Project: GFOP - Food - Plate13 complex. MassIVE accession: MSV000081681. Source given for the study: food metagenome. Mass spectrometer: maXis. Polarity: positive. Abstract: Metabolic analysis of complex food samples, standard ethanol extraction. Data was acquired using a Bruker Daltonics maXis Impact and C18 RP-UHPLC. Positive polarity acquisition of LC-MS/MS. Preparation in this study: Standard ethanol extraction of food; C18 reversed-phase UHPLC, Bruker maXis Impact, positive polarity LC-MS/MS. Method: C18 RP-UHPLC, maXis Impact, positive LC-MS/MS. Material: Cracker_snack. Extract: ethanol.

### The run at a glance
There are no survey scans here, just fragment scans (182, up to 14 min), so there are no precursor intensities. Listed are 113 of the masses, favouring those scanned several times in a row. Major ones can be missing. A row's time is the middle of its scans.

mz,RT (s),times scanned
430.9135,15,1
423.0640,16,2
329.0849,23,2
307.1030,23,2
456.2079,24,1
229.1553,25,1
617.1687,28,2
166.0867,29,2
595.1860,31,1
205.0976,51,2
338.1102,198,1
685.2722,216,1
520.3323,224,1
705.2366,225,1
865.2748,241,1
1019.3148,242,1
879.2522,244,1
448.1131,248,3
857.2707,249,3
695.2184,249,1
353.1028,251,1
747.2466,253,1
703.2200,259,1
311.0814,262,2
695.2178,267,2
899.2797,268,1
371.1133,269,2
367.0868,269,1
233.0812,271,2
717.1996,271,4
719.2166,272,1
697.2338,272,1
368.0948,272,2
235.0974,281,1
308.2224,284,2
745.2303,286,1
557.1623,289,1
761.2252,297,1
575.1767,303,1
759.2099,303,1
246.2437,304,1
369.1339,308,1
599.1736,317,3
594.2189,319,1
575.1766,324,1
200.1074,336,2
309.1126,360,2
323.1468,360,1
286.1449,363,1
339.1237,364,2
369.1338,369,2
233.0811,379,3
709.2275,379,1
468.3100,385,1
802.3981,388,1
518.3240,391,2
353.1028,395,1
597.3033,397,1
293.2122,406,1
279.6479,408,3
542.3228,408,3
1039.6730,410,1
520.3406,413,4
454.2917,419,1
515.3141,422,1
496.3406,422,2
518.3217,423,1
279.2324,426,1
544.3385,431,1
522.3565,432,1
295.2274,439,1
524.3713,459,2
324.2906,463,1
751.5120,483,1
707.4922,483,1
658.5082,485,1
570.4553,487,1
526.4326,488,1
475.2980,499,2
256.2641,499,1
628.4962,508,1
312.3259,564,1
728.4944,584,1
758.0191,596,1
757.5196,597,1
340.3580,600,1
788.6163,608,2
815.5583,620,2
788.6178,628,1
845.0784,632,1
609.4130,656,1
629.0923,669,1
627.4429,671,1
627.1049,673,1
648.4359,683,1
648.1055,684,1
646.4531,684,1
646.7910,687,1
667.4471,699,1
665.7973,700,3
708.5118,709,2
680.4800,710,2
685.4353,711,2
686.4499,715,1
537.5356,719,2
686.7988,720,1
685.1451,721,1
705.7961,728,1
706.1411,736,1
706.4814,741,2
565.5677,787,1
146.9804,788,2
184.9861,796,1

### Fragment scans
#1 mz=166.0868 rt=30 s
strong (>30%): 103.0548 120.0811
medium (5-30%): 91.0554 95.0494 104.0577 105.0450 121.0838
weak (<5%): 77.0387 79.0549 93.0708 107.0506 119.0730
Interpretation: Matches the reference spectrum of Phenylalanine. Formula C9H11NO2, ion [M+H]+, structure NC(Cc1ccccc1)C(=O)O.
Fragment ions:
m/z 79.0549 C6H7+ (loss of C3H5NO2)
m/z 91.0554 C7H7+ benzyl/tropylium
m/z 93.0708 C7H9+ (loss of C2H3NO2)
m/z 95.0494 C6H7O+ (loss of C3H5NO)
m/z 103.0548 C8H7+ (loss of CH5NO2)
m/z 120.0811 C8H10N+ phenylalanine immonium

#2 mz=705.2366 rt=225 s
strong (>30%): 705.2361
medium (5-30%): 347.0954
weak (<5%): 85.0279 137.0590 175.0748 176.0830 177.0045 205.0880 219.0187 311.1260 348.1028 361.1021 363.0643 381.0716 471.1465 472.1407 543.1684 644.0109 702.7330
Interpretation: [M+Na]+ of C32H42O16; a weak lead is COc1cc(C2OCC3C(c4ccc(OC5OC(COC6OC(CO)C(O)C(O)C6O)C(O)C(O)C5O)c(OC)c4)OCC23)ccc1O or something close to it. Class: Lignan glycosides.
Fragment ions:
m/z 85.0279 C4H5O2+
m/z 177.0045 C5H5O7+
m/z 311.1260 C17H20NaO4+
m/z 347.0954 C12H20NaO10+
m/z 543.1684 C22H32NaO14+
m/z 705.2361 C32H42NaO16+ precursor

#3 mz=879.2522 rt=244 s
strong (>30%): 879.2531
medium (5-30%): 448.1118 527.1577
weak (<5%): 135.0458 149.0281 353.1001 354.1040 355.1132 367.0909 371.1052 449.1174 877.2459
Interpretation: [M+Na]+ of C38H48O22; a weak lead is O=C(c1ccc2c(c1)OCO2)C1COC(c2ccc3c(c2)OCO3)C1COC1OC(CO)C(OC2OC(CO)C(OC3OC(CO)C(O)C(O)C3O)C(O)C2O)C(O)C1O or something close to it. This ion alone may not settle the call.
Fragment ions:
m/z 353.1001 C18H18NaO6+
m/z 355.1132 C27H15O+

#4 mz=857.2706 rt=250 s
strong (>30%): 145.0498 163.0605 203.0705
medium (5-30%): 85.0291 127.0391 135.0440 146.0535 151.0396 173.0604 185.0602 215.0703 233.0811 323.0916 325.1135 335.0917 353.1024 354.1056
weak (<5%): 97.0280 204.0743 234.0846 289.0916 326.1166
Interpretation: Comes out with scan 3, and the two masses fit one molecule, C38H48O22, as [M+Na]+ there and [M+H]+ here. Going by this scan only: [M+H]+ of C38H48O22; a weak lead is OCC1OC(OCC2OC(Oc3cc4c(cc3C3OCC5C(c6ccc7c(c6)OCO7)OCC35)OCO4)C(OC3OC(CO)C(O)C(O)C3O)C(O)C2O)C(O)C(O)C1O or something close to it.
Ranked candidates for C38H48O22 [M+H]+:
0.27 OCC1OC(OCC2OC(Oc3cc4c(cc3C3OCC5C(c6ccc7c(c6)OCO7)OCC35)OCO4)C(OC3OC(CO)C(O)C(O)C3O)C(O)C2O)C(O)C(O)C1O
0.12 OCC1OC(OCC2OC(Oc3cc4c(cc3C3OCC5C(c6ccc7c(c6)OCO7)OCC35)OCO4)C(O)C(OC3OC(CO)C(O)C(O)C3O)C2O)C(O)C(O)C1O
0.07 OCC1OC(OCC2OC(OCC3OC(Oc4cc5c(cc4C4OCC6C(c7ccc8c(c7)OCO8)OCC46)OCO5)C(O)C(O)C3O)C(O)C(O)C2O)C(O)C(O)C1O
0.54 none of these
Fragment ions:
m/z 85.0291 C4H5O2+
m/z 97.0280 C5H5O2+
m/z 127.0391 C6H7O3+
m/z 135.0440 C8H7O2+
m/z 145.0498 C6H9O4+
m/z 151.0396 C8H7O3+
m/z 163.0605 C6H11O5+
m/z 173.0604 C11H9O2+
m/z 185.0602 C12H9O2+
m/z 203.0705 C12H11O3+
m/z 215.0703 C13H11O3+
m/z 233.0811 C13H13O4+
m/z 289.0916 C12H17O8+
m/z 323.0916 C19H15O5+
m/z 325.1135 C12H21O10+
m/z 335.0917 C20H15O5+
m/z 353.1024 C20H17O6+

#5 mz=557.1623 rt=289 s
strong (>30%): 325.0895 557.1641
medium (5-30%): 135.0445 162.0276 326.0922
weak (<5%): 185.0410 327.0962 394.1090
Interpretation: [M+Na]+ of C26H30O12; a weak lead is COc1cc(OC2OCC3C(c4ccc5c(c4)OCO5)OCC23)ccc1OC1OC(CO)C(O)C(O)C1O or something close to it.
Fragment ions:
m/z 135.0445 C8H7O2+
m/z 325.0895 C13H18NaO8+
m/z 557.1641 C26H30NaO12+ precursor

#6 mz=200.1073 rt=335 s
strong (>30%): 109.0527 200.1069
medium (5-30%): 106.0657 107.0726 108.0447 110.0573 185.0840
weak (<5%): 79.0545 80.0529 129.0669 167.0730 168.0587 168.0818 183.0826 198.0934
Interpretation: [M+H]+ of C13H13NO; a weak lead is 3-(4-methylanilino)phenol, Cc1ccc(Nc2cccc(O)c2)cc1 or something close to it. Class: Benzene and substituted derivatives.
Fragment ions:
m/z 106.0657 C7H8N+ (loss of C6H6O)
m/z 107.0726 C7H9N+•
m/z 108.0447 C6H6NO+ (loss of C7H8)
m/z 109.0527 C6H7NO+•
m/z 200.1069 C13H14NO+ precursor

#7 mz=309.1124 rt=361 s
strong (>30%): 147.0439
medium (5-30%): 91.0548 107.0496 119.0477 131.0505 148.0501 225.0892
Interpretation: [M+H]+, C19H16O4, c1(O)ccc(C=CC(=O)CC(=O)C=Cc2ccc(O)cc2)cc1, Bisdemethoxycurcumin [level 2]. Compound class: Phenylpropanoids and polyketides > Diarylheptanoids.
Fragment ions:
m/z 91.0548 C7H7+ benzyl/tropylium
m/z 107.0496 C7H7O+
m/z 131.0505 C9H7O+
m/z 147.0439 C9H7O2+ coumaroyl acylium

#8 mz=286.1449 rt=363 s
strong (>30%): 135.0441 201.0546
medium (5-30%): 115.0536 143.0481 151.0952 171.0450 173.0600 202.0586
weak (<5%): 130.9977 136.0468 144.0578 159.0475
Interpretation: Level 2: Piperine | C17H19NO3 | [M+H]+ | O=C(C=CC=Cc1ccc2c(c1)OCO2)N1CCCCC1.
Fragment ions:
m/z 135.0441 C8H7O2+
m/z 171.0450 C11H7O2+
m/z 173.0600 C11H9O2+
m/z 201.0546 C12H9O3+ (loss of C5H11N)

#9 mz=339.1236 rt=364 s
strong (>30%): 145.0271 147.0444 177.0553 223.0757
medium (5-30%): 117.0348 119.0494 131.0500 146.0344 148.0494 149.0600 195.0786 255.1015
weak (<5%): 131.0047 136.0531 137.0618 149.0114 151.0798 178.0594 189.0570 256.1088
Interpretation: Level 2: Demethoxycurcumin | C20H18O5 | [M+H]+ | Oc1ccc(C=CC(=O)CC(=O)C=Cc2ccc(O)c(OC)c2)cc1. Compound class: Diarylheptanoids.
Fragment ions:
m/z 119.0494 C8H7O+
m/z 131.0500 C9H7O+
m/z 147.0444 C9H7O2+ coumaroyl acylium
m/z 149.0600 C9H9O2+
m/z 177.0553 C10H9O3+ feruloyl acylium
m/z 223.0757 C15H11O2+
m/z 255.1015 C16H15O3+ (loss of C4H4O2)

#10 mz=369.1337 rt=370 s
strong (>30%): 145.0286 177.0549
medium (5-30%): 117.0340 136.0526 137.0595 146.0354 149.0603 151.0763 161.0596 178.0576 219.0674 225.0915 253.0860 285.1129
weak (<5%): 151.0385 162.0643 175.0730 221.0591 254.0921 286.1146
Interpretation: [M+H]+ of curcumin (C21H20O6); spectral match. COc1cc(C=CC(=O)CC(=O)C=Cc2ccc(O)c(OC)c2)ccc1O Ambiguous: COc1cc(C=CC(=O)C=C(O)C=Cc2ccc(O)c(OC)c2)ccc1O fits too. Compound class: Phenylpropanoids and polyketides > Diarylheptanoids.
Fragment ions:
m/z 117.0340 C8H5O+
m/z 137.0595 C8H9O2+
m/z 145.0286 C9H5O2+
m/z 149.0603 C9H9O2+
m/z 151.0763 C9H11O2+
m/z 161.0596 C10H9O2+
m/z 177.0549 C10H9O3+
m/z 225.0915 C15H13O2+
m/z 253.0860 C16H13O3+
m/z 285.1129 C17H17O4+ (loss of C4H4O2)

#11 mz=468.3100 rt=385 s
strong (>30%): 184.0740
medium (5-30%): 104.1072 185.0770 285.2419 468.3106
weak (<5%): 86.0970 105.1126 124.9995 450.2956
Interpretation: Fragments are those of a lysophosphatidylcholine. Mass fits LPC 14:0, C22H46NO7P, as [M+H]+.
Fragment ions:
m/z 86.0970 C5H12N+
m/z 104.1072 C5H14NO+
m/z 184.0740 C5H15NO4P+
m/z 468.3106 C22H47NO7P+ precursor

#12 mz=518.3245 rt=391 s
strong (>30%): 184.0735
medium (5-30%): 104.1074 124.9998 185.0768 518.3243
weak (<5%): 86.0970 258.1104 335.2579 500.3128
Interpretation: Fragments are those of a lysophosphatidylcholine. Mass fits LPC 18:3, C26H48NO7P, as [M+H]+.
Fragment ions:
m/z 104.1074 C5H14NO+
m/z 124.9998 C2H6O4P+
m/z 184.0735 C5H15NO4P+
m/z 518.3243 C26H49NO7P+ precursor

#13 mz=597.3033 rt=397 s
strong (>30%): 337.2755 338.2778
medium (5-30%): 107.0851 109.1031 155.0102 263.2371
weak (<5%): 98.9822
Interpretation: A weak lead: LPI 18:2, C27H49O12P, [M+H]+.
Fragment ions:
m/z 107.0851 C8H11+
m/z 155.0102 C3H8O5P+
m/z 263.2371 C18H31O+
m/z 337.2755 C21H37O3+

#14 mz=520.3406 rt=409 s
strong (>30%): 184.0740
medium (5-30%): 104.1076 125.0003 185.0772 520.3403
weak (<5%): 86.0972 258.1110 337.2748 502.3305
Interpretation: LPC 18:2, C26H50NO7P, [M+H]+; lysophosphatidylcholine by its class-specific fragments.
Fragment ions:
m/z 86.0972 C5H12N+
m/z 104.1076 C5H14NO+
m/z 125.0003 C2H6O4P+
m/z 184.0740 C5H15NO4P+
m/z 502.3305 C26H49NO6P+ (loss of H2O)
m/z 520.3403 C26H51NO7P+ precursor

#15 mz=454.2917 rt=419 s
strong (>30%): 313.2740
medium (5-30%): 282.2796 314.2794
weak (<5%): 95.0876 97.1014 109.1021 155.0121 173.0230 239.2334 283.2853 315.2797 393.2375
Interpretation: Lipid: LPE 16:0 (C21H44NO7P, [M+H]+).
Fragment ions:
m/z 282.2796 C18H36NO+
m/z 313.2740 C19H37O3+

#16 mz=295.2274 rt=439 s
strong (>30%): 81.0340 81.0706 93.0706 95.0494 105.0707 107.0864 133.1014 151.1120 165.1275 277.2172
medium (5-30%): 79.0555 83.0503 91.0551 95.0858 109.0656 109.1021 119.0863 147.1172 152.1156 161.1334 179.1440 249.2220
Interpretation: A weak lead: FA 18:3;O, C18H30O3, [M+H]+.
Fragment ions:
m/z 79.0555 C6H7+
m/z 81.0340 C5H5O+
m/z 81.0706 C6H9+
m/z 83.0503 C5H7O+
m/z 91.0551 C7H7+
m/z 93.0706 C7H9+
m/z 95.0494 C6H7O+
m/z 95.0858 C7H11+
m/z 105.0707 C8H9+
m/z 107.0864 C8H11+
m/z 109.0656 C7H9O+
m/z 109.1021 C8H13+
m/z 119.0863 C9H11+
m/z 133.1014 C10H13+
m/z 147.1172 C11H15+
m/z 151.1120 C10H15O+
m/z 161.1334 C12H17+
m/z 165.1275 C11H17O+
m/z 179.1440 C12H19O+
m/z 249.2220 C17H29O+ (loss of CH2O2)
m/z 277.2172 C18H29O2+ (loss of H2O)

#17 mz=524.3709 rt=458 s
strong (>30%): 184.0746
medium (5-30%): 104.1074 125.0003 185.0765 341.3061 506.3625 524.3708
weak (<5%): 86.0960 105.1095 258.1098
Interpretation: Level 3: LPC 18:0 | C26H54NO7P | [M+H]+. The spectrum gives chain length, not branching or attachment site.
Fragment ions:
m/z 104.1074 C5H14NO+
m/z 125.0003 C2H6O4P+
m/z 184.0746 C5H15NO4P+
m/z 341.3061 C21H41O3+
m/z 506.3625 C26H53NO6P+ (loss of H2O)
m/z 524.3708 C26H55NO7P+ precursor

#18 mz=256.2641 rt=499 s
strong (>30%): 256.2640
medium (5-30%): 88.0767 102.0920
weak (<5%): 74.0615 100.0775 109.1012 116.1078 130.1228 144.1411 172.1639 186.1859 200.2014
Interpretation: [M+H]+ of C16H33NO; probably Palmitamide, CCCCCCCCCCCCCCCC(N)=O or a near isomer. Class: Fatty Acyls.
Fragment ions:
m/z 88.0767 C4H10NO+
m/z 102.0920 C5H12NO+
m/z 109.1012 C8H13+
m/z 116.1078 C6H14NO+
m/z 130.1228 C7H16NO+
m/z 186.1859 C11H24NO+ (loss of C5H10)
m/z 200.2014 C12H26NO+ (loss of C4H8)
m/z 256.2640 C16H34NO+ precursor

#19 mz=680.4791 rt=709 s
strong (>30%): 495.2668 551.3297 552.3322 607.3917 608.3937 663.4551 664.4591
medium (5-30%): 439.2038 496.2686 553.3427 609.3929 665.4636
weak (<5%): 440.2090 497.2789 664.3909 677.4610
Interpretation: [M+NH4]+ of C42H63O4P, probably Tris(2,4-di-tert-butylphenyl)phosphate, CC(C)(C)c1ccc(OP(=O)(Oc2ccc(C(C)(C)C)cc2C(C)(C)C)Oc2ccc(C(C)(C)C)cc2C(C)(C)C)c(C(C)(C)C)c1. Class: Organic phosphoric acids and derivatives.
Ranked candidates for C42H63O4P [M+NH4]+:
0.80 Tris(2,4-di-tert-butylphenyl)phosphate, CC(C)(C)c1ccc(OP(=O)(Oc2ccc(C(C)(C)C)cc2C(C)(C)C)Oc2ccc(C(C)(C)C)cc2C(C)(C)C)c(C(C)(C)C)c1
0.20 none of these
Fragment ions:
m/z 439.2038 C26H32O4P+
m/z 495.2668 C30H40O4P+
m/z 551.3297 C34H48O4P+
m/z 607.3917 C38H56O4P+ (loss of C4H11N)
m/z 663.4551 C42H64O4P+ (loss of NH3)

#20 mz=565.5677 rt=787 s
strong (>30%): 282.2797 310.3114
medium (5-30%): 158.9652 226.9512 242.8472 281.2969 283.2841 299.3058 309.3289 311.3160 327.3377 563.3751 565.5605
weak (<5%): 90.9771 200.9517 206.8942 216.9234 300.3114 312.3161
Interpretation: [M+H]+ of C36H72N2O2; a weak lead is N-[2-(hexadecanoylamino)ethyl]octadecanamide, CCCCCCCCCCCCCCCCCC(=O)NCCNC(=O)CCCCCCCCCCCCCCC or something close to it.
Fragment ions:
m/z 281.2969 C18H37N2+
m/z 282.2797 C18H36NO+
m/z 299.3058 C18H39N2O+
m/z 309.3289 C20H41N2+
m/z 310.3114 C20H40NO+
m/z 327.3377 C20H43N2O+

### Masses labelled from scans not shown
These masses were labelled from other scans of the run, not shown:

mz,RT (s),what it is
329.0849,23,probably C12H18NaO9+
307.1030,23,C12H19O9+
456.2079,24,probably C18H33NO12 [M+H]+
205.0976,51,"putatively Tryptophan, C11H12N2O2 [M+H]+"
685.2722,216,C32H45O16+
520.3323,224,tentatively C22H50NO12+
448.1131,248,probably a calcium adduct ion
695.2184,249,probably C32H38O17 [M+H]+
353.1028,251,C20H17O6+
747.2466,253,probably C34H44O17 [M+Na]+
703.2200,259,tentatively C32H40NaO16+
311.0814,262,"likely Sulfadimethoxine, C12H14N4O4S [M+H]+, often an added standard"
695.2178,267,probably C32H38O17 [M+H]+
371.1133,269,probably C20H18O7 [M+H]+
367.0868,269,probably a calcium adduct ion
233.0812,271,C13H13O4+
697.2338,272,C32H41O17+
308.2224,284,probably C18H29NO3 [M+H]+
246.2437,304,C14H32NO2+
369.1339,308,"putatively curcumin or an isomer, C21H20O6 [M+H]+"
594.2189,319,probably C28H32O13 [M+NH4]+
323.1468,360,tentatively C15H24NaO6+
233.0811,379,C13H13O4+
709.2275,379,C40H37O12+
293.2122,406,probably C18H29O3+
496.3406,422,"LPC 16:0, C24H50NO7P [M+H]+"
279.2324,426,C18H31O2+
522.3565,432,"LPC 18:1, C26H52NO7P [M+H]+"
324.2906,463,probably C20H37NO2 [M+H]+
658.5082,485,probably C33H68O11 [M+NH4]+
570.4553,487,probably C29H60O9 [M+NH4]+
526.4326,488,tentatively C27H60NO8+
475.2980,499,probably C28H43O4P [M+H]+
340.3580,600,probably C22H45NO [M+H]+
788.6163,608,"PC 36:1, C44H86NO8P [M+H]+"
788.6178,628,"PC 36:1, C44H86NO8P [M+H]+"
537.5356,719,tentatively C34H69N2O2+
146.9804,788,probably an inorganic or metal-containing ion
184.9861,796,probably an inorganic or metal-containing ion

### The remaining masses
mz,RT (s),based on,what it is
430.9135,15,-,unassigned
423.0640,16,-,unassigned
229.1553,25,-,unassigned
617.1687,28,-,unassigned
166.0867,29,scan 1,"putatively Phenylalanine, C9H11NO2 [M+H]+"
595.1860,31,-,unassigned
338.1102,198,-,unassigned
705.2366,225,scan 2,"tentatively COc1cc(C2OCC3C(c4ccc(OC5OC(COC6OC(CO)C(O)C(O)C6O)C(O)C(O)C5O)c(OC)c4)OCC23)ccc1O or an isomer, C32H42O16 [M+Na]+"
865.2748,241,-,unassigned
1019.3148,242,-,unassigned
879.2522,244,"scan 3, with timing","tentatively O=C(c1ccc2c(c1)OCO2)C1COC(c2ccc3c(c2)OCO3)C1COC1OC(CO)C(OC2OC(CO)C(OC3OC(CO)C(O)C(O)C3O)C(O)C2O)C(O)C1O or an isomer, C38H48O22 [M+Na]+, though it may just be [M+Na]+ of the molecule that gives 857.2707 (C38H48O22)"
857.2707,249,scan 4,"tentatively OCC1OC(OCC2OC(Oc3cc4c(cc3C3OCC5C(c6ccc7c(c6)OCO7)OCC35)OCO4)C(OC3OC(CO)C(O)C(O)C3O)C(O)C2O)C(O)C(O)C1O or an isomer, C38H48O22 [M+H]+"
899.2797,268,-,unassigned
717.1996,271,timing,probably [M+Na]+ of the molecule that gives 695.2178 (C32H38O17)
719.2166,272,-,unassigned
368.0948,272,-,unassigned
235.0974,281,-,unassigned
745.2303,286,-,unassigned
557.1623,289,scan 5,"tentatively COc1cc(OC2OCC3C(c4ccc5c(c4)OCO5)OCC23)ccc1OC1OC(CO)C(O)C(O)C1O or an isomer, C26H30O12 [M+Na]+"
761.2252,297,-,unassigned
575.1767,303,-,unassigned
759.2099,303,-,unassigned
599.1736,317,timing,probably [M+Na]+ of the molecule that gives 594.2189 (C28H32O13)
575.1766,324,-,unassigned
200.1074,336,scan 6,"tentatively 3-(4-methylanilino)phenol or an isomer, C13H13NO [M+H]+"
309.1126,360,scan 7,"putatively Bisdemethoxycurcumin, C19H16O4 [M+H]+"
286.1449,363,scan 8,"putatively Piperine, C17H19NO3 [M+H]+"
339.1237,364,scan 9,"putatively Demethoxycurcumin, C20H18O5 [M+H]+"
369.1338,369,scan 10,"putatively curcumin or an isomer, C21H20O6 [M+H]+"
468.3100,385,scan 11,"LPC 14:0, C22H46NO7P [M+H]+"
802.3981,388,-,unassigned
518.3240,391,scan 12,"LPC 18:3, C26H48NO7P [M+H]+"
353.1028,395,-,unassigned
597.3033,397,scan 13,"tentatively LPI 18:2, C27H49O12P [M+H]+"
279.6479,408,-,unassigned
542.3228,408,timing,probably [M+Na]+ of the molecule that gives 520.3406 (LPC 18:2)
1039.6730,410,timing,probably [2M+H]+ of the molecule that gives 520.3406 (LPC 18:2)
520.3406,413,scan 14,"LPC 18:2, C26H50NO7P [M+H]+"
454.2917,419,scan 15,"LPE 16:0, C21H44NO7P [M+H]+"
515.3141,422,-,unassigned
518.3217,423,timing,probably [M+Na]+ of the molecule that gives 496.3406 (LPC 16:0)
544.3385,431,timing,probably [M+Na]+ of the molecule that gives 522.3565 (LPC 18:1)
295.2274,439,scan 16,"tentatively FA 18:3;O, C18H30O3 [M+H]+"
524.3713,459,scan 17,"LPC 18:0, C26H54NO7P [M+H]+"
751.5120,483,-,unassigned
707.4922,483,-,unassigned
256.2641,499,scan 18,"likely Palmitamide or an isomer, C16H33NO [M+H]+, usually a lab contaminant"
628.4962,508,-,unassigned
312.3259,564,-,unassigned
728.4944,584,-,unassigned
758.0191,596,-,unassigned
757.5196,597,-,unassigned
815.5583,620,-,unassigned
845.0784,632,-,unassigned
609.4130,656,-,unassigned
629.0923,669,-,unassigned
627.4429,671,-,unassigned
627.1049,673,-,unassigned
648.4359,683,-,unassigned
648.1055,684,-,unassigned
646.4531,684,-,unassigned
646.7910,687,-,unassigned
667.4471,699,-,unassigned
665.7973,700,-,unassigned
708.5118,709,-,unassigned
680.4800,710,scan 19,"likely Tris(2,4-di-tert-butylphenyl)phosphate, C42H63O4P [M+NH4]+, usually a lab contaminant"
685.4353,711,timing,"probably [M+Na]+ of the molecule that gives 680.4800 (likely Tris(2,4-di-tert-butylphenyl)phosphate), usually a lab contaminant"
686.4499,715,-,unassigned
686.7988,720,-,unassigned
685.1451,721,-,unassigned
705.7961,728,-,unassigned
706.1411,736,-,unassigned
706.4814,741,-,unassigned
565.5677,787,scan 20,"tentatively N-[2-(hexadecanoylamino)ethyl]octadecanamide or an isomer, C36H72N2O2 [M+H]+, usually a lab contaminant"

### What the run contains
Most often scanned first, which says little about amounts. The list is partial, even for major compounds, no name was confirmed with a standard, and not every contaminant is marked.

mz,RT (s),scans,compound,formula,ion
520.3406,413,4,LPC 18:2,C26H50NO7P,[M+H]+
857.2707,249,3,tentatively OCC1OC(OCC2OC(Oc3cc4c(cc3C3OCC5C(c6ccc7c(c6)OCO7)OCC35)OCO4)C(OC3OC(CO)C(O)C(O)C3O)C(O)C2O)C(O)C(O)C1O or an isomer,C38H48O22,[M+H]+
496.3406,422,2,LPC 16:0,C24H50NO7P,[M+H]+
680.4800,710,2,"likely Tris(2,4-di-tert-butylphenyl)phosphate, usually a lab contaminant",C42H63O4P,[M+NH4]+
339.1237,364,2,putatively Demethoxycurcumin,C20H18O5,[M+H]+
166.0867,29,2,putatively Phenylalanine,C9H11NO2,[M+H]+
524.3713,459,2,LPC 18:0,C26H54NO7P,[M+H]+
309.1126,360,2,putatively Bisdemethoxycurcumin,C19H16O4,[M+H]+
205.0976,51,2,putatively Tryptophan,C11H12N2O2,[M+H]+
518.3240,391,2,LPC 18:3,C26H48NO7P,[M+H]+
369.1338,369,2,putatively curcumin or an isomer,C21H20O6,[M+H]+
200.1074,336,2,tentatively 3-(4-methylanilino)phenol or an isomer,C13H13NO,[M+H]+
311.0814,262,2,"likely Sulfadimethoxine, often an added standard",C12H14N4O4S,[M+H]+
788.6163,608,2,PC 36:1,C44H86NO8P,[M+H]+
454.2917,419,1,LPE 16:0,C21H44NO7P,[M+H]+
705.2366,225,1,tentatively COc1cc(C2OCC3C(c4ccc(OC5OC(COC6OC(CO)C(O)C(O)C6O)C(O)C(O)C5O)c(OC)c4)OCC23)ccc1O or an isomer,C32H42O16,[M+Na]+
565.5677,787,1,"tentatively N-[2-(hexadecanoylamino)ethyl]octadecanamide or an isomer, usually a lab contaminant",C36H72N2O2,[M+H]+
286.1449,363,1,putatively Piperine,C17H19NO3,[M+H]+
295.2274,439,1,tentatively FA 18:3;O,C18H30O3,[M+H]+
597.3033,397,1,tentatively LPI 18:2,C27H49O12P,[M+H]+
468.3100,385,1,LPC 14:0,C22H46NO7P,[M+H]+
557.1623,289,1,tentatively COc1cc(OC2OCC3C(c4ccc5c(c4)OCO5)OCC23)ccc1OC1OC(CO)C(O)C(O)C1O or an isomer,C26H30O12,[M+Na]+
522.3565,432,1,LPC 18:1,C26H52NO7P,[M+H]+
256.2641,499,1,"likely Palmitamide or an isomer, usually a lab contaminant",C16H33NO,[M+H]+